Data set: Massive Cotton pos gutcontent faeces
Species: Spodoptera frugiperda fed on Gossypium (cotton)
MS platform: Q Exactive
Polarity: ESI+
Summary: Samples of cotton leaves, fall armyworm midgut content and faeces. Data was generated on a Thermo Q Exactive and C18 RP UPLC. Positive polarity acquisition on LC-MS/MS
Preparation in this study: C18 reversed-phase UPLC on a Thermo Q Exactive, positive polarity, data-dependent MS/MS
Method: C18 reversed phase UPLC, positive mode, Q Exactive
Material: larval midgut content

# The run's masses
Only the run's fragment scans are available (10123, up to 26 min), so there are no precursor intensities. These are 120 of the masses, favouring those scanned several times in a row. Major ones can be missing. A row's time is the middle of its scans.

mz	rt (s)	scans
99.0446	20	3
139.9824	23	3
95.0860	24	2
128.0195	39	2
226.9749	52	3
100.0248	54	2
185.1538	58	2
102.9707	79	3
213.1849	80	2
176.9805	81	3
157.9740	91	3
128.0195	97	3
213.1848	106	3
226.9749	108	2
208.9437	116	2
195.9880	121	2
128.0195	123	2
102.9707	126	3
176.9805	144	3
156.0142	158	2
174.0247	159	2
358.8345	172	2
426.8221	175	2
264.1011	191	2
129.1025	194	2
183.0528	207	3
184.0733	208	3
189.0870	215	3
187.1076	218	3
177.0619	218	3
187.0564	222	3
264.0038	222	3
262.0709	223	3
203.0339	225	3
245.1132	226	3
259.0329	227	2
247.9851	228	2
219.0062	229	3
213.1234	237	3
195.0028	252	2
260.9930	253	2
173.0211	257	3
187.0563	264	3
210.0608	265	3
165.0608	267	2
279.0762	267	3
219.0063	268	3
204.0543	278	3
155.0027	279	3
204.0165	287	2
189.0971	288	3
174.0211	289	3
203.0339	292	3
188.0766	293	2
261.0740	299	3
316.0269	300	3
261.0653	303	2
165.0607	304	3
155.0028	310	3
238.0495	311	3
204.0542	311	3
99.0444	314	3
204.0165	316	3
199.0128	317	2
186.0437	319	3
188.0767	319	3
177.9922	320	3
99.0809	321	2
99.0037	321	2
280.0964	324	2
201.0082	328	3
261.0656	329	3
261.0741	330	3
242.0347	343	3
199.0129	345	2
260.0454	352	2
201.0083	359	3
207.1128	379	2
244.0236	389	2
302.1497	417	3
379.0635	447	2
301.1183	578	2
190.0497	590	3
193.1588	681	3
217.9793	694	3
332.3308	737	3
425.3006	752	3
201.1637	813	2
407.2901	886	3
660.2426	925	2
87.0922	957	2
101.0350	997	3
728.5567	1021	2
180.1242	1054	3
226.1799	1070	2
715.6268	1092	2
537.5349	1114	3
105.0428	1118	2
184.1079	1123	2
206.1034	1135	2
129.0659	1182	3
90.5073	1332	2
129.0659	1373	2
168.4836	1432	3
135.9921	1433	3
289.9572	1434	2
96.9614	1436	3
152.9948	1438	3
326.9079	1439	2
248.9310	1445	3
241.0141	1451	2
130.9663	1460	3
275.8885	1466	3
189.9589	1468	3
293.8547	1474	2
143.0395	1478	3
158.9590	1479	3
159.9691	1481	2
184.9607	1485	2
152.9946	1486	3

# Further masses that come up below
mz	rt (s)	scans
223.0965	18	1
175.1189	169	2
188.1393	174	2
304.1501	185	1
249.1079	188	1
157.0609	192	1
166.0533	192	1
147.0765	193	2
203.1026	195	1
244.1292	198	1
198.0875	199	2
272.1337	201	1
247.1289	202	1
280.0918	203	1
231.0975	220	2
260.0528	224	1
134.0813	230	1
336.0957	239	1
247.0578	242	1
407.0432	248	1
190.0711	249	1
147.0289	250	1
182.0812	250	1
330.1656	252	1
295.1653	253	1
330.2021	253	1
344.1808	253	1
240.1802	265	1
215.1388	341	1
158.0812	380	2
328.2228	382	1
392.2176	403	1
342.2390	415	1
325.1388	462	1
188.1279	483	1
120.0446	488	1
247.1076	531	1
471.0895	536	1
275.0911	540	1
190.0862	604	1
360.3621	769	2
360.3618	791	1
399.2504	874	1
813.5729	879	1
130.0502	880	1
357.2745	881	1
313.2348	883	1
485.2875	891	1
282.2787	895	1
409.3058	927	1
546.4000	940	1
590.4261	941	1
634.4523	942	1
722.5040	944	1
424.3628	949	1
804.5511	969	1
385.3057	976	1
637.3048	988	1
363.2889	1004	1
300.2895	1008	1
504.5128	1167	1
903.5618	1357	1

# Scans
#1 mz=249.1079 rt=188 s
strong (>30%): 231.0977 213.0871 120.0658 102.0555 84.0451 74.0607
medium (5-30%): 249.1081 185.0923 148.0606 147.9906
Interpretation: Level 2: Glu-Thr | C9H16N2O6 | [M+H]+ | O=C(O)C(NC(=O)C(N)CCC(=O)O)C(C)O.
Assigned peaks: m/z 74.0607 C3H8NO+; m/z 84.0451 C4H6NO+; m/z 102.0555 C4H8NO2+ from *C(N)CCC(=O)O; m/z 120.0658 C4H10NO3+ from *NC(C(=O)O)C(C)O; m/z 185.0923 C8H13N2O3+ (loss of CH2O2 + H2O); m/z 213.0871 C9H13N2O4+ (loss of 2 H2O); m/z 231.0977 C9H15N2O5+ (loss of H2O); m/z 249.1081 C9H17N2O6+ (precursor)

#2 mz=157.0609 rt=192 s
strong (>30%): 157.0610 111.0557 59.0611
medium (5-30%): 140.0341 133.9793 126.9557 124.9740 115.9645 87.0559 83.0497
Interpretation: Likely 2-methyl-6-oxo-4,5-dihydro-1H-pyrimidine-4-carboxylic acid, CC1=NC(C(=O)O)CC(=O)N1 (C6H8N2O3, [M+H]+).
Assigned peaks: m/z 59.0611 C2H7N2+ (loss of C4H2O3); m/z 83.0497 C5H7O+ (loss of CH2N2O2); m/z 87.0559 C3H7N2O+ (loss of C3H2O2); m/z 111.0557 C5H7N2O+ (loss of CH2O2); m/z 140.0341 C6H6NO3+ (loss of NH3); m/z 157.0610 C6H9N2O3+ (precursor)
Ranked candidates for C6H8N2O3 [M+H]+: 2-methyl-6-oxo-4,5-dihydro-1H-pyrimidine-4-carboxylic acid, CC1=NC(C(=O)O)CC(=O)N1, p=0.74; something else, p=0.26

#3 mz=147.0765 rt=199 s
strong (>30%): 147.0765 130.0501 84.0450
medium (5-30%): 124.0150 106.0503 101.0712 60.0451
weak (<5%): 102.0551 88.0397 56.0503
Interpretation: [M+H]+ of Glutamine (C5H10N2O3); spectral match. NC(=O)CCC(N)C(=O)O Regioisomers cannot be ruled out by MS2.
Assigned peaks: m/z 56.0503 C3H6N+ (loss of C2H5NO3); m/z 84.0450 C4H6NO+ (loss of CH5NO2); m/z 101.0712 C4H9N2O+ (loss of CH2O2); m/z 102.0551 C4H8NO2+ (loss of CH3NO); m/z 130.0501 C5H8NO3+ (loss of NH3); m/z 147.0765 C5H11N2O3+ (precursor)

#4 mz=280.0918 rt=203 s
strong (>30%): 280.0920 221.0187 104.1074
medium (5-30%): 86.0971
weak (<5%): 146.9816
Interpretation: Likely Glycero-3-phosphocholine, C[N+](C)(C)CCOP(=O)([O-])OCC(O)CO (C8H20NO6P, [M+Na]+). Class: Glycerophospholipids.
Assigned peaks: m/z 86.0971 C5H12N+; m/z 104.1074 C5H14NO+ choline; m/z 221.0187 C5H11NaO6P+ from *CCOP(=O)([O-])OCC(O)CO; m/z 280.0920 C8H20NNaO6P+ (precursor)
Ranked candidates for C8H20NO6P [M+Na]+: Glycero-3-phosphocholine, C[N+](C)(C)CCOP(=O)([O-])OCC(O)CO, p=0.84; something else, p=0.16

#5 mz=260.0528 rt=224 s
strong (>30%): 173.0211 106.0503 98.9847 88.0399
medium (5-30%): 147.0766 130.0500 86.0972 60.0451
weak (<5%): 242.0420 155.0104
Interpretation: [M+H]+ of C6H14NO8P; best candidate, uncertain: glycero-3-phosphoserine, NC(COP(=O)(O)OCC(O)CO)C(=O)O.
Assigned peaks: m/z 60.0451 C2H6NO+; m/z 86.0972 C5H12N+; m/z 88.0399 C3H6NO2+; m/z 98.9847 H4O4P+; m/z 106.0503 C3H8NO3+; m/z 130.0500 C5H8NO3+; m/z 155.0104 C3H8O5P+; m/z 173.0211 C3H10O6P+ (loss of C3H5NO2)
Ranked candidates for C6H14NO8P [M+H]+: glycero-3-phosphoserine, NC(COP(=O)(O)OCC(O)CO)C(=O)O, p=0.64; NC(COP(=O)(O)OC(CO)CO)C(=O)O, p=0.05; something else, p=0.31

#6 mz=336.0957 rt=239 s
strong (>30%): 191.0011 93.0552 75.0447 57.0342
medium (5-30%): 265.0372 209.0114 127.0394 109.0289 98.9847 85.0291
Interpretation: Tentatively O=S(=O)(O)CC1OC(OCC(O)CO)C(O)C(O)C1O or a related isomer (C9H18O10S, [M+NH4]+). Class: Glycerolipids.
Assigned peaks: m/z 57.0342 C3H5O+; m/z 75.0447 C3H7O2+; m/z 85.0291 C4H5O2+; m/z 93.0552 C3H9O3+; m/z 109.0289 C6H5O2+; m/z 127.0394 C6H7O3+; m/z 191.0011 C6H7O5S+; m/z 209.0114 C6H9O6S+

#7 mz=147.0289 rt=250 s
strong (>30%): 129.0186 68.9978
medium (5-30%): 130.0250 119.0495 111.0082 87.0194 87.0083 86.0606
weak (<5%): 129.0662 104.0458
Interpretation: [M+H]+ of C5H6O5; best candidate, uncertain: Acetonedicarboxylic acid, O=C(O)CC(=O)CC(=O)O. A better scan would help confirm this.
Assigned peaks: m/z 68.9978 C3HO2+ (loss of C2H6O3); m/z 87.0083 C3H3O3+ (loss of C2H4O2); m/z 111.0082 C5H3O3+ (loss of 2 H2O); m/z 129.0186 C5H5O4+ (loss of H2O)
Ranked candidates for C5H6O5 [M+H]+: Acetonedicarboxylic acid, O=C(O)CC(=O)CC(=O)O, p=0.57; Alpha-ketoglutaric acid, O=C(O)CCC(=O)C(=O)O, p=0.03; something else, p=0.40

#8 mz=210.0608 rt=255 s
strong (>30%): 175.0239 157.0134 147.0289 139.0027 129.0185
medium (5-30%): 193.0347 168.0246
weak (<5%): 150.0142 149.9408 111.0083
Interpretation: C6H8O7, seen as [M+NH4]+. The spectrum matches Citric acid, O=C(O)CC(O)(CC(=O)O)C(=O)O (MSI level 2). A positional isomer or stereoisomer could give the same spectrum.
Assigned peaks: m/z 111.0083 C5H3O3+; m/z 129.0185 C5H5O4+; m/z 147.0289 C5H7O5+ (loss of CH5NO2); m/z 157.0134 C6H5O5+ (loss of 2 H2O + NH3); m/z 175.0239 C6H7O6+ (loss of H2O + NH3); m/z 193.0347 C6H9O7+ (loss of NH3)

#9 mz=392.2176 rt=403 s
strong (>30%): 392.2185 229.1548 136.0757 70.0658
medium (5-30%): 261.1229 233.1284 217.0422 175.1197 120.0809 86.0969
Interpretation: Tentatively Tyr-Pro-Ile, CCC(C)C(NC(=O)C1CCCN1C(=O)C(N)Cc1ccc(O)cc1)C(=O)O or a related isomer (C20H29N3O5, [M+H]+).
Assigned peaks: m/z 70.0658 C4H8N+; m/z 86.0969 C5H12N+; m/z 120.0809 C8H10N+; m/z 136.0757 C8H10NO+; m/z 229.1548 C11H21N2O3+; m/z 233.1284 C13H17N2O2+; m/z 392.2185 C20H30N3O5+ (precursor)
Ranked candidates for C20H29N3O5 [M+H]+: Tyr-Pro-Ile, CCC(C)C(NC(=O)C1CCCN1C(=O)C(N)Cc1ccc(O)cc1)C(=O)O, p=0.18; Tyr-Pro-Leu, CC(C)CC(NC(=O)C1CCCN1C(=O)C(N)Cc1ccc(O)cc1)C(=O)O, p=0.18; something else, p=0.64

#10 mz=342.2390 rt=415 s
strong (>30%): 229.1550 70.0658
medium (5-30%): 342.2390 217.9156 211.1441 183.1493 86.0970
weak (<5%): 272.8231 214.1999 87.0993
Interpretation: C17H31N3O4, seen as [M+H]+. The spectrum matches diprotin A, CCC(C)C(N)C(=O)N1CCCC1C(=O)NC(C(=O)O)C(C)CC (MSI level 2). Stereochemistry is not determined.
Assigned peaks: m/z 70.0658 C4H8N+; m/z 86.0970 C5H12N+; m/z 183.1493 C10H19N2O+; m/z 211.1441 C11H19N2O2+; m/z 229.1550 C11H21N2O3+; m/z 342.2390 C17H32N3O4+ (precursor)

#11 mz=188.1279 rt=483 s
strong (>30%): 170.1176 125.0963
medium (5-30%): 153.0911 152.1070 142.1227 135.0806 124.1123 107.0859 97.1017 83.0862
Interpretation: [M+H]+ of C9H17NO3; best candidate, uncertain: 9-amino-9-oxononanoic acid, NC(=O)CCCCCCCC(=O)O. Class: Fatty Acyls.
Assigned peaks: m/z 83.0862 C6H11+; m/z 97.1017 C7H13+ (loss of C2H5NO3); m/z 107.0859 C8H11+; m/z 124.1123 C8H14N+ (loss of CH2O2 + H2O); m/z 125.0963 C8H13O+ (loss of CH5NO2); m/z 135.0806 C9H11O+ (loss of 2 H2O + NH3); m/z 142.1227 C8H16NO+ (loss of CH2O2); m/z 152.1070 C9H14NO+ (loss of 2 H2O); m/z 153.0911 C9H13O2+ (loss of H2O + NH3); m/z 170.1176 C9H16NO2+ (loss of H2O)
Ranked candidates for C9H17NO3 [M+H]+: 9-amino-9-oxononanoic acid, NC(=O)CCCCCCCC(=O)O, p=0.52; 8-amino-7-oxononanoic acid, CC(N)C(=O)CCCCCC(=O)O, p=0.07; 8-amino-2-methyl-8-oxooctanoic acid, CC(CCCCCC(N)=O)C(=O)O, p=0.05; something else, p=0.36

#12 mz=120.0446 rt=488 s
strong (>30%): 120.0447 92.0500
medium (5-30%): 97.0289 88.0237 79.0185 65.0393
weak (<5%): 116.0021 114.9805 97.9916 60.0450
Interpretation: Likely 2-Aminobenzoic acid, Nc1ccccc1C(=O)O (C7H7NO2, [M+H-H2O]+).
Assigned peaks: m/z 65.0393 C5H5+ (loss of C2HNO); m/z 79.0185 C5H3O+ (loss of C2H3N); m/z 92.0500 C6H6N+ (loss of CO); m/z 120.0447 C7H6NO+ (precursor)
Ranked candidates: 2-Aminobenzoic acid, Nc1ccccc1C(=O)O as [M+H-H2O]+, p=0.71; 4-aminobenzoic acid, Nc1ccc(C(=O)O)cc1 as [M+H-H2O]+, p=0.08; 2-Hydroxybenzonitrile, N#Cc1ccccc1O as [M+H]+, p=0.03; something else, p=0.18

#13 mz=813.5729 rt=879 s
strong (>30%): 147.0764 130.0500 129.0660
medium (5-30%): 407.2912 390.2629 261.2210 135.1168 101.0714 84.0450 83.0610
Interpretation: Probably FA 18:3 amide of glutamine, C23H38N2O4, as [2M+H]+. This ion alone may not settle the call.
Assigned peaks: m/z 83.0610 C4H7N2+; m/z 84.0450 C4H6NO+; m/z 101.0714 C4H9N2O+; m/z 129.0660 C5H9N2O2+; m/z 130.0500 C5H8NO3+; m/z 135.1168 C10H15+; m/z 147.0764 C5H11N2O3+; m/z 261.2210 C16H27N3+•; m/z 407.2912 C23H39N2O4+

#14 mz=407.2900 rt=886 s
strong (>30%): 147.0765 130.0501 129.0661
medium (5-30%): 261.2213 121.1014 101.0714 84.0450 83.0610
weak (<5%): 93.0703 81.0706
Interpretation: [M+H]+ of FA 18:3 amide of glutamine, C23H38N2O4; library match, given at the level the spectrum supports. Double-bond position and branching are not determined. Class: N-acyl amide.
Assigned peaks: m/z 81.0706 C6H9+; m/z 83.0610 C4H7N2+; m/z 84.0450 C4H6NO+; m/z 93.0703 C7H9+; m/z 101.0714 C4H9N2O+; m/z 121.1014 C9H13+; m/z 129.0661 C5H9N2O2+; m/z 130.0501 C5H8NO3+; m/z 147.0765 C5H11N2O3+; m/z 261.2213 C18H29O+

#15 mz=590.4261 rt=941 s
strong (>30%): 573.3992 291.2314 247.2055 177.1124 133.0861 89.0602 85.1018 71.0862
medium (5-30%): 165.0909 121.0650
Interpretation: Tentatively CCCCCCCCCc1ccc(OCCOCCOCCOCCOCCOCCOCCOCCO)cc1 or a related isomer (C31H56O9, [M+NH4]+). Class: Phenol ethers.
Assigned peaks: m/z 71.0862 C5H11+; m/z 85.1018 C6H13+; m/z 121.0650 C8H9O+; m/z 165.0909 C10H13O2+; m/z 247.2055 C17H27O+
Ranked candidates for C31H56O9 [M+NH4]+: CCCCCCCCCc1ccc(OCCOCCOCCOCCOCCOCCOCCOCCO)cc1, p=0.42; CCCCCCC(C)(C)c1ccc(OCCOCCOCCOCCOCCOCCOCCOCCO)cc1, p=0.07; CCC(C)CCC(CC)c1ccc(OCCOCCOCCOCCOCCOCCOCCOCCO)cc1, p=0.03; something else, p=0.48

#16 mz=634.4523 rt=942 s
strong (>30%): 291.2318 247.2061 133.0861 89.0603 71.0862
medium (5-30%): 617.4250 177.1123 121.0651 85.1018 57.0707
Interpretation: C33H60O10, seen as [M+NH4]+. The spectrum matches Nonoxynol-9, CCCCCCCCCc1ccc(OCCOCCOCCOCCOCCOCCOCCOCCOCCO)cc1 (MSI level 2). (Phenol ethers).
Assigned peaks: m/z 57.0707 C4H9+ from *CCCC; m/z 71.0862 C5H11+ from *CCCCC; m/z 85.1018 C6H13+ from *CCCCCC; m/z 89.0603 C4H9O2+ from *CCOCCO; m/z 121.0651 C8H9O+; m/z 133.0861 C6H13O3+ from *CCOCCOCCO; m/z 177.1123 C8H17O4+ from *CCOCCOCCOCCO; m/z 247.2061 C17H27O+ from *CCOc1ccc(CCCCCCCCC)cc1; m/z 291.2318 C19H31O2+ from *CCOCCOc1ccc(CCCCCCCCC)cc1

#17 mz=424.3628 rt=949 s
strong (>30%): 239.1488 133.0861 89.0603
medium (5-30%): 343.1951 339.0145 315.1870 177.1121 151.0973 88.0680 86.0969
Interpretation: Likely Laureth-5, CCCCCCCCCCCCOCCOCCOCCOCCOCCO or a close isomer (C22H46O6, [M+NH4]+). Class: Organooxygen compounds.
Assigned peaks: m/z 151.0973 C6H15O4+; m/z 239.1488 C10H23O6+
Ranked candidates for C22H46O6 [M+NH4]+: Laureth-5, CCCCCCCCCCCCOCCOCCOCCOCCOCCO, p=0.47; CCCCCCCCCCC(C)OCCOCCOCCOCCOCCO, p=0.17; CCCCCCCCCC(CC)OCCOCCOCCOCCOCCO, p=0.09; CCCCCCCC(CCCC)OCCOCCOCCOCCOCCO, p=0.04; something else, p=0.23

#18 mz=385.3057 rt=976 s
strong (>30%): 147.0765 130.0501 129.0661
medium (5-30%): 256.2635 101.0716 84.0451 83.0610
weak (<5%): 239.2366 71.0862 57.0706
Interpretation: Gln-C16:0, C21H40N2O4, [M+H]+, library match (level 2). SMILES CCCCCCCCCCCCCCCC(=O)NC(CCC(N)=O)C(=O)O The spectrum does not place double bonds or branches.
Assigned peaks: m/z 83.0610 C4H7N2+; m/z 84.0451 C4H6NO+; m/z 101.0716 C4H9N2O+; m/z 129.0661 C5H9N2O2+; m/z 130.0501 C5H8NO3+; m/z 147.0765 C5H11N2O3+; m/z 256.2635 C16H34NO+

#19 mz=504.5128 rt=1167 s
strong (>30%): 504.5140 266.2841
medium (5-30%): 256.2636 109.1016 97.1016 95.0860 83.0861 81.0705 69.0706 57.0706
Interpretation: Tentatively N-[(9Z,12Z)-octadeca-9,12-dienyl]hexadecanamide, CCCCCC=CCC=CCCCCCCCCNC(=O)CCCCCCCCCCCCCCC or a related isomer (C34H65NO, [M+H]+).
Assigned peaks: m/z 57.0706 C4H9+; m/z 69.0706 C5H9+; m/z 81.0705 C6H9+; m/z 83.0861 C6H11+; m/z 95.0860 C7H11+; m/z 97.1016 C7H13+; m/z 109.1016 C8H13+; m/z 256.2636 C16H34NO+; m/z 266.2841 C18H36N+; m/z 504.5140 C34H66NO+ (precursor)

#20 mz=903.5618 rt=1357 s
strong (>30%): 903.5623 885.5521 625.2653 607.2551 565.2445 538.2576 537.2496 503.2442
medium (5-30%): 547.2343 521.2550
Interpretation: Tentatively C=Cc1c(C)c2cc3nc(c4c5nc(cc6[nH]c(cc1[nH]2)c(C)c6CC)C(C)=C5C(=O)OC4(O)C(=O)OC)C(CCC(=O)OCC=C(C)CCCC(C)CCCC(C)CCCC(C)C)C3C or a related isomer (C55H74N4O7, [M+H]+). Class: Tetrapyrroles and derivatives.
Assigned peaks: m/z 537.2496 C32H33N4O4+; m/z 538.2576 C29H36N3O7+; m/z 547.2343 C33H31N4O4+; m/z 565.2445 C33H33N4O5+; m/z 607.2551 C35H35N4O6+; m/z 625.2653 C35H37N4O7+; m/z 885.5521 C55H73N4O6+ (loss of H2O); m/z 903.5623 C55H75N4O7+ (precursor)

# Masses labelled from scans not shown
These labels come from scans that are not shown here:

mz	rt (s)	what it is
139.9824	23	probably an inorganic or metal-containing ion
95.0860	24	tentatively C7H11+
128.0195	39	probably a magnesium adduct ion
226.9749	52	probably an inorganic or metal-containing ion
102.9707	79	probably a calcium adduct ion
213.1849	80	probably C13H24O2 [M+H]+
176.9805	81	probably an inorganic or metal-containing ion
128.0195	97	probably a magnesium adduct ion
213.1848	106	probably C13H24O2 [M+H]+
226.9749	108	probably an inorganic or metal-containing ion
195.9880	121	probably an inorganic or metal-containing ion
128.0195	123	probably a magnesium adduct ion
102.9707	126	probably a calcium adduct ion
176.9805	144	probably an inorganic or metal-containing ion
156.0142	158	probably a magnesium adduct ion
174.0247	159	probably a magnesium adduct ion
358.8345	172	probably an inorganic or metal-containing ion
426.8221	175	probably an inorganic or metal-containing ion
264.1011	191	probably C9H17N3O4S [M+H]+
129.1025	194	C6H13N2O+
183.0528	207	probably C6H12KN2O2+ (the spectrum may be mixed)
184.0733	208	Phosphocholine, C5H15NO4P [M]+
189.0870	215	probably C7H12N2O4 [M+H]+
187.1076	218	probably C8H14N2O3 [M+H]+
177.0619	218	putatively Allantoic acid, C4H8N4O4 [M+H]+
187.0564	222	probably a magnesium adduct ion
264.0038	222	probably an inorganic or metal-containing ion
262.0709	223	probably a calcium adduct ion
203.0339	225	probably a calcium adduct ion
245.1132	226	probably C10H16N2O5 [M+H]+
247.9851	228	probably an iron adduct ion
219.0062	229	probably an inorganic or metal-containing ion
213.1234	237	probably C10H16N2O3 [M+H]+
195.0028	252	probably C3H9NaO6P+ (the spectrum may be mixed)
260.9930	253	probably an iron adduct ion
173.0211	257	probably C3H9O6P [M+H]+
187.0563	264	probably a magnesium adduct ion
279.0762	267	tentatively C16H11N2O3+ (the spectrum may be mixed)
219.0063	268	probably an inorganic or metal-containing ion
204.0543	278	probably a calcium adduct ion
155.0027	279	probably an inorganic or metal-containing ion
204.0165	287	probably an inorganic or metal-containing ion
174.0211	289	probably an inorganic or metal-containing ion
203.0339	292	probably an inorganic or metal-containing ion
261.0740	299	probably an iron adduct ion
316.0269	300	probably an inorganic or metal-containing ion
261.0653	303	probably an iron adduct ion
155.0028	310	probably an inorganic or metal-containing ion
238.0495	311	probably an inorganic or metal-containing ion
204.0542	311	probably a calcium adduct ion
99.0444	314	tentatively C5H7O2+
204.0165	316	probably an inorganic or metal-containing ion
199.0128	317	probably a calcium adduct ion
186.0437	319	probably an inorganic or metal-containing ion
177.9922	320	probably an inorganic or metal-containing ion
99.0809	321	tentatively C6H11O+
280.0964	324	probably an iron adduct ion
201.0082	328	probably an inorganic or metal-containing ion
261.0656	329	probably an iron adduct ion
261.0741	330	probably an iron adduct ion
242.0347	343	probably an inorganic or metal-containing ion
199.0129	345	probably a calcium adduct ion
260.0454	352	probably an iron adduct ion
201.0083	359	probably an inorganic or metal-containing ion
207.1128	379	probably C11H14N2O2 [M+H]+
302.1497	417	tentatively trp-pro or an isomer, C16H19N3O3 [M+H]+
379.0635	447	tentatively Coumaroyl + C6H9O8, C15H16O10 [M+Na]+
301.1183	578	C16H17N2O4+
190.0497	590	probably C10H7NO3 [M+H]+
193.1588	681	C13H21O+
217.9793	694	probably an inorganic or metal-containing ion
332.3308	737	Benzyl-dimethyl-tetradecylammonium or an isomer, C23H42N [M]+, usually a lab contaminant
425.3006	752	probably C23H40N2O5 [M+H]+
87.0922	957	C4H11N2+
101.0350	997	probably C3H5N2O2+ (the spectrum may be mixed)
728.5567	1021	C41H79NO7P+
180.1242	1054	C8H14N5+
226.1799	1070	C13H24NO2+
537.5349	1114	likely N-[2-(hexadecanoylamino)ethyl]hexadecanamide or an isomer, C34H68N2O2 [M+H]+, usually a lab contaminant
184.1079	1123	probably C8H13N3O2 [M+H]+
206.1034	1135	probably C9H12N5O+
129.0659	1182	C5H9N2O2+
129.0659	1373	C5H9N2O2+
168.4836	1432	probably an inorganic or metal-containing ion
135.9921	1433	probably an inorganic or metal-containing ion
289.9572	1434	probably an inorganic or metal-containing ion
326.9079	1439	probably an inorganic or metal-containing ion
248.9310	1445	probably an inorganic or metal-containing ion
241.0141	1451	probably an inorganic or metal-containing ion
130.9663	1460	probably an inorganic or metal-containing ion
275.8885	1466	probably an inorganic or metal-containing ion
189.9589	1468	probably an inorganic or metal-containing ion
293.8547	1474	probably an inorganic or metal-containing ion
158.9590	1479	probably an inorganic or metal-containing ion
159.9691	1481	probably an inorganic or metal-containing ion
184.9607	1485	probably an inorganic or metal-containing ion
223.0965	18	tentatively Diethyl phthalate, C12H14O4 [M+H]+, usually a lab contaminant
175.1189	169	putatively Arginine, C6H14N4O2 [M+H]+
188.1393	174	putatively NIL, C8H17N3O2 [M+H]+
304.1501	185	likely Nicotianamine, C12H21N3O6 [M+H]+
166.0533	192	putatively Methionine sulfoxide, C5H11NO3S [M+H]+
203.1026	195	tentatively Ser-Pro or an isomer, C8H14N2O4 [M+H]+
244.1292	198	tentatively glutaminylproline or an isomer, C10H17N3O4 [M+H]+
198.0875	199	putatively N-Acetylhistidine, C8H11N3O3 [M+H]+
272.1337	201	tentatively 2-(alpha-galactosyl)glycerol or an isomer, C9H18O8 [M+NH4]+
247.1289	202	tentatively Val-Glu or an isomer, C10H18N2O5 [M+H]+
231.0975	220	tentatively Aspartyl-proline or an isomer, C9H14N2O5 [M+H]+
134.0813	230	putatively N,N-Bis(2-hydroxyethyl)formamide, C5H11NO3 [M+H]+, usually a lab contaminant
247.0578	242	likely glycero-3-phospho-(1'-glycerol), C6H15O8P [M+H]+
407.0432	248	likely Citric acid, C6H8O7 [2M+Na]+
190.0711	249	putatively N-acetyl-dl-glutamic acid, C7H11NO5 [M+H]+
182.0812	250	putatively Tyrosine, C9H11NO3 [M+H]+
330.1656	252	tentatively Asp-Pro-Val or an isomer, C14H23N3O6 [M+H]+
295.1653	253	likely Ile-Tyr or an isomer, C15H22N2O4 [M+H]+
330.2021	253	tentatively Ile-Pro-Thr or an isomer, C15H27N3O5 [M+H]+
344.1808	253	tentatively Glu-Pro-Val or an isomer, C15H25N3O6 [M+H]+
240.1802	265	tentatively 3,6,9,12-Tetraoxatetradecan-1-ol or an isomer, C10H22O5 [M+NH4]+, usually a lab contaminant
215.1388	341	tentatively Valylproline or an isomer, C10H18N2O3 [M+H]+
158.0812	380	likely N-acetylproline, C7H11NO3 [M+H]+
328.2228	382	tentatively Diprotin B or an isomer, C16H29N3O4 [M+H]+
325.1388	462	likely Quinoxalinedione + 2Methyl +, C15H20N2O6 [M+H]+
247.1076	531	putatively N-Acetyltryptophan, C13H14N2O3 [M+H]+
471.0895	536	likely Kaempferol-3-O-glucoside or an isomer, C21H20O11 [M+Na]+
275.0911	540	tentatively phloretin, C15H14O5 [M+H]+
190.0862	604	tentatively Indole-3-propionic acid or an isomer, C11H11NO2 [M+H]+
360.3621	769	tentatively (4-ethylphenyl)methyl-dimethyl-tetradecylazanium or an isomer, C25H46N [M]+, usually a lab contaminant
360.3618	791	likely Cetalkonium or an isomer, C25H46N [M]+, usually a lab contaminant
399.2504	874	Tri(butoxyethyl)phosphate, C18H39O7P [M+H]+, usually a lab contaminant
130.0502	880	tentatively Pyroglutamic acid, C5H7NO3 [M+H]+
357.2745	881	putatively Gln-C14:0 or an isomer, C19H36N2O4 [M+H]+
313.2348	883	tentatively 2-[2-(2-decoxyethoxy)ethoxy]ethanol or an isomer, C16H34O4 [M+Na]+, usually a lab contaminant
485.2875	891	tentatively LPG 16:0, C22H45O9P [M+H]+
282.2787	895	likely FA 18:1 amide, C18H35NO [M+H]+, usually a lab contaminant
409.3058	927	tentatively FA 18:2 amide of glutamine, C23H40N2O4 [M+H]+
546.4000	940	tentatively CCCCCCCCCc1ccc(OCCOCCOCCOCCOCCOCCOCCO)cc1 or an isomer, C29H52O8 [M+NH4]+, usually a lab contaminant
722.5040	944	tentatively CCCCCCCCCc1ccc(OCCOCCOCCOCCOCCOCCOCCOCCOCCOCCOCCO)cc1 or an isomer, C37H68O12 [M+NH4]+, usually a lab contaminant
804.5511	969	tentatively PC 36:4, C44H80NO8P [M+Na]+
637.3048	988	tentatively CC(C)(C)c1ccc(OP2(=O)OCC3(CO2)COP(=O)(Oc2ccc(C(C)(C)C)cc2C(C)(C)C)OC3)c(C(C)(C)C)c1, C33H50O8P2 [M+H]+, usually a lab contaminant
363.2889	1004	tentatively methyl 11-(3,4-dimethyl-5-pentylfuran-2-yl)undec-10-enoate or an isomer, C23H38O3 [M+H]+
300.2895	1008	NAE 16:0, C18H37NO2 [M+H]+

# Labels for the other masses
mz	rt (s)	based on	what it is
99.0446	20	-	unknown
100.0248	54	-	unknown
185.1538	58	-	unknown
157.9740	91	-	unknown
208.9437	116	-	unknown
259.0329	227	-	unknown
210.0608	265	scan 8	putatively Citric acid, C6H8O7 [M+NH4]+
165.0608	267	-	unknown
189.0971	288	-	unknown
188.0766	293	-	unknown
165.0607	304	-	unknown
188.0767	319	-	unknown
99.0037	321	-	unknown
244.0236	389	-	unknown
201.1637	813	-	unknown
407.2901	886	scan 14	putatively FA 18:3 amide of glutamine, C23H38N2O4 [M+H]+
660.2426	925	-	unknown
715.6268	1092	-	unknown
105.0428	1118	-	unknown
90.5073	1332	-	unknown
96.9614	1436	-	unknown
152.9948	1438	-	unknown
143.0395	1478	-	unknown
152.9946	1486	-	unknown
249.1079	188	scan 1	putatively Glu-Thr, C9H16N2O6 [M+H]+
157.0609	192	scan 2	likely 2-methyl-6-oxo-4,5-dihydro-1H-pyrimidine-4-carboxylic acid, C6H8N2O3 [M+H]+
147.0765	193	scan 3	putatively Glutamine, C5H10N2O3 [M+H]+
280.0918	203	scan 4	likely Glycero-3-phosphocholine, C8H20NO6P [M+Na]+
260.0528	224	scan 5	tentatively glycero-3-phosphoserine, C6H14NO8P [M+H]+
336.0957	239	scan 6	tentatively O=S(=O)(O)CC1OC(OCC(O)CO)C(O)C(O)C1O or an isomer, C9H18O10S [M+NH4]+
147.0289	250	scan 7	tentatively Acetonedicarboxylic acid, C5H6O5 [M+H]+
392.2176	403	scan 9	tentatively Tyr-Pro-Ile or an isomer, C20H29N3O5 [M+H]+
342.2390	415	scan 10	putatively diprotin A or an isomer, C17H31N3O4 [M+H]+
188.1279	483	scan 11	tentatively 9-amino-9-oxononanoic acid, C9H17NO3 [M+H]+
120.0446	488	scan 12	likely 2-Aminobenzoic acid, C7H7NO2 [M+H-H2O]+
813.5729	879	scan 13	likely FA 18:3 amide of glutamine, C23H38N2O4 [2M+H]+
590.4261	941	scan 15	tentatively CCCCCCCCCc1ccc(OCCOCCOCCOCCOCCOCCOCCOCCO)cc1 or an isomer, C31H56O9 [M+NH4]+, usually a lab contaminant
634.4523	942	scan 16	putatively Nonoxynol-9, C33H60O10 [M+NH4]+, usually a lab contaminant
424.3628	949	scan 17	likely Laureth-5 or an isomer, C22H46O6 [M+NH4]+, usually a lab contaminant
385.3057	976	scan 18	putatively Gln-C16:0 or an isomer, C21H40N2O4 [M+H]+
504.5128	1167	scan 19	tentatively N-[(9Z,12Z)-octadeca-9,12-dienyl]hexadecanamide or an isomer, C34H65NO [M+H]+
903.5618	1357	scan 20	tentatively C=Cc1c(C)c2cc3nc(c4c5nc(cc6[nH]c(cc1[nH]2)c(C)c6CC)C(C)=C5C(=O)OC4(O)C(=O)OC)C(CCC(=O)OCC=C(C)CCCC(C)CCCC(C)CCCC(C)C)C3C or an isomer, C55H74N4O7 [M+H]+

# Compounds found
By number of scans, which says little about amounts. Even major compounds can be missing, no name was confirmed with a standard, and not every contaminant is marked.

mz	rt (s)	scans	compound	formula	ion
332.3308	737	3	Benzyl-dimethyl-tetradecylammonium or an isomer, usually a lab contaminant	C23H42N	[M]+
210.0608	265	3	putatively Citric acid	C6H8O7	[M+NH4]+
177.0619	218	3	putatively Allantoic acid	C4H8N4O4	[M+H]+
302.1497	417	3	tentatively trp-pro or an isomer	C16H19N3O3	[M+H]+
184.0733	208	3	Phosphocholine	C5H15NO4P	[M]+
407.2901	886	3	putatively FA 18:3 amide of glutamine	C23H38N2O4	[M+H]+
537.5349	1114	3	likely N-[2-(hexadecanoylamino)ethyl]hexadecanamide or an isomer, usually a lab contaminant	C34H68N2O2	[M+H]+
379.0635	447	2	tentatively Coumaroyl + C6H9O8	C15H16O10	[M+Na]+
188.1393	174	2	putatively NIL	C8H17N3O2	[M+H]+
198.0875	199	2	putatively N-Acetylhistidine	C8H11N3O3	[M+H]+
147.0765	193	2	putatively Glutamine	C5H10N2O3	[M+H]+
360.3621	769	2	tentatively (4-ethylphenyl)methyl-dimethyl-tetradecylazanium or an isomer, usually a lab contaminant	C25H46N	[M]+
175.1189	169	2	putatively Arginine	C6H14N4O2	[M+H]+
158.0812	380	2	likely N-acetylproline	C7H11NO3	[M+H]+
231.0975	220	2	tentatively Aspartyl-proline or an isomer	C9H14N2O5	[M+H]+
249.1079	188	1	putatively Glu-Thr	C9H16N2O6	[M+H]+
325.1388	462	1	likely Quinoxalinedione + 2Methyl +	C15H20N2O6	[M+H]+
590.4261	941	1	tentatively CCCCCCCCCc1ccc(OCCOCCOCCOCCOCCOCCOCCOCCO)cc1 or an isomer, usually a lab contaminant	C31H56O9	[M+NH4]+
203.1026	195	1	tentatively Ser-Pro or an isomer	C8H14N2O4	[M+H]+
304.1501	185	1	likely Nicotianamine	C12H21N3O6	[M+H]+
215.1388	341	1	tentatively Valylproline or an isomer	C10H18N2O3	[M+H]+
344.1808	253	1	tentatively Glu-Pro-Val or an isomer	C15H25N3O6	[M+H]+
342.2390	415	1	putatively diprotin A or an isomer	C17H31N3O4	[M+H]+
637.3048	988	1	tentatively CC(C)(C)c1ccc(OP2(=O)OCC3(CO2)COP(=O)(Oc2ccc(C(C)(C)C)cc2C(C)(C)C)OC3)c(C(C)(C)C)c1, usually a lab contaminant	C33H50O8P2	[M+H]+
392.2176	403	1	tentatively Tyr-Pro-Ile or an isomer	C20H29N3O5	[M+H]+
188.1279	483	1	tentatively 9-amino-9-oxononanoic acid	C9H17NO3	[M+H]+
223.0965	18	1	tentatively Diethyl phthalate, usually a lab contaminant	C12H14O4	[M+H]+
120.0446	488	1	likely 2-Aminobenzoic acid	C7H7NO2	[M+H-H2O]+
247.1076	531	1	putatively N-Acetyltryptophan	C13H14N2O3	[M+H]+
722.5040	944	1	tentatively CCCCCCCCCc1ccc(OCCOCCOCCOCCOCCOCCOCCOCCOCCOCCOCCO)cc1 or an isomer, usually a lab contaminant	C37H68O12	[M+NH4]+
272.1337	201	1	tentatively 2-(alpha-galactosyl)glycerol or an isomer	C9H18O8	[M+NH4]+
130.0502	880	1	tentatively Pyroglutamic acid	C5H7NO3	[M+H]+
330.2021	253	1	tentatively Ile-Pro-Thr or an isomer	C15H27N3O5	[M+H]+
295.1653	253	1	likely Ile-Tyr or an isomer	C15H22N2O4	[M+H]+
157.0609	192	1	likely 2-methyl-6-oxo-4,5-dihydro-1H-pyrimidine-4-carboxylic acid	C6H8N2O3	[M+H]+
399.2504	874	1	Tri(butoxyethyl)phosphate, usually a lab contaminant	C18H39O7P	[M+H]+
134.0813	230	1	putatively N,N-Bis(2-hydroxyethyl)formamide, usually a lab contaminant	C5H11NO3	[M+H]+
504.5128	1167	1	tentatively N-[(9Z,12Z)-octadeca-9,12-dienyl]hexadecanamide or an isomer	C34H65NO	[M+H]+
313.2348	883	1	tentatively 2-[2-(2-decoxyethoxy)ethoxy]ethanol or an isomer, usually a lab contaminant	C16H34O4	[M+Na]+
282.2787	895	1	likely FA 18:1 amide, usually a lab contaminant	C18H35NO	[M+H]+
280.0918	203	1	likely Glycero-3-phosphocholine	C8H20NO6P	[M+Na]+
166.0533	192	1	putatively Methionine sulfoxide	C5H11NO3S	[M+H]+
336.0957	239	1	tentatively O=S(=O)(O)CC1OC(OCC(O)CO)C(O)C(O)C1O or an isomer	C9H18O10S	[M+NH4]+
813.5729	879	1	likely FA 18:3 amide of glutamine	C23H38N2O4	[2M+H]+
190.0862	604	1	tentatively Indole-3-propionic acid or an isomer	C11H11NO2	[M+H]+
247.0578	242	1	likely glycero-3-phospho-(1'-glycerol)	C6H15O8P	[M+H]+
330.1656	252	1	tentatively Asp-Pro-Val or an isomer	C14H23N3O6	[M+H]+
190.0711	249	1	putatively N-acetyl-dl-glutamic acid	C7H11NO5	[M+H]+
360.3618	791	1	likely Cetalkonium or an isomer, usually a lab contaminant	C25H46N	[M]+
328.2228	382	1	tentatively Diprotin B or an isomer	C16H29N3O4	[M+H]+
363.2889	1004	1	tentatively methyl 11-(3,4-dimethyl-5-pentylfuran-2-yl)undec-10-enoate or an isomer	C23H38O3	[M+H]+
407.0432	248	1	likely Citric acid	C6H8O7	[2M+Na]+
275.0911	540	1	tentatively phloretin	C15H14O5	[M+H]+
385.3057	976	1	putatively Gln-C16:0 or an isomer	C21H40N2O4	[M+H]+
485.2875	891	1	tentatively LPG 16:0	C22H45O9P	[M+H]+
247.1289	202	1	tentatively Val-Glu or an isomer	C10H18N2O5	[M+H]+
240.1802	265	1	tentatively 3,6,9,12-Tetraoxatetradecan-1-ol or an isomer, usually a lab contaminant	C10H22O5	[M+NH4]+
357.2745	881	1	putatively Gln-C14:0 or an isomer	C19H36N2O4	[M+H]+
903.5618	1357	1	tentatively C=Cc1c(C)c2cc3nc(c4c5nc(cc6[nH]c(cc1[nH]2)c(C)c6CC)C(C)=C5C(=O)OC4(O)C(=O)OC)C(CCC(=O)OCC=C(C)CCCC(C)CCCC(C)CCCC(C)C)C3C or an isomer	C55H74N4O7	[M+H]+
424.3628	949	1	likely Laureth-5 or an isomer, usually a lab contaminant	C22H46O6	[M+NH4]+
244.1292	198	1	tentatively glutaminylproline or an isomer	C10H17N3O4	[M+H]+
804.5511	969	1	tentatively PC 36:4	C44H80NO8P	[M+Na]+
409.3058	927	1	tentatively FA 18:2 amide of glutamine	C23H40N2O4	[M+H]+
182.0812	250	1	putatively Tyrosine	C9H11NO3	[M+H]+
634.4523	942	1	putatively Nonoxynol-9, usually a lab contaminant	C33H60O10	[M+NH4]+
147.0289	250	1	tentatively Acetonedicarboxylic acid	C5H6O5	[M+H]+
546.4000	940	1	tentatively CCCCCCCCCc1ccc(OCCOCCOCCOCCOCCOCCOCCO)cc1 or an isomer, usually a lab contaminant	C29H52O8	[M+NH4]+
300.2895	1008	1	NAE 16:0	C18H37NO2	[M+H]+
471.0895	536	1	likely Kaempferol-3-O-glucoside or an isomer	C21H20O11	[M+Na]+
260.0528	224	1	tentatively glycero-3-phosphoserine	C6H14NO8P	[M+H]+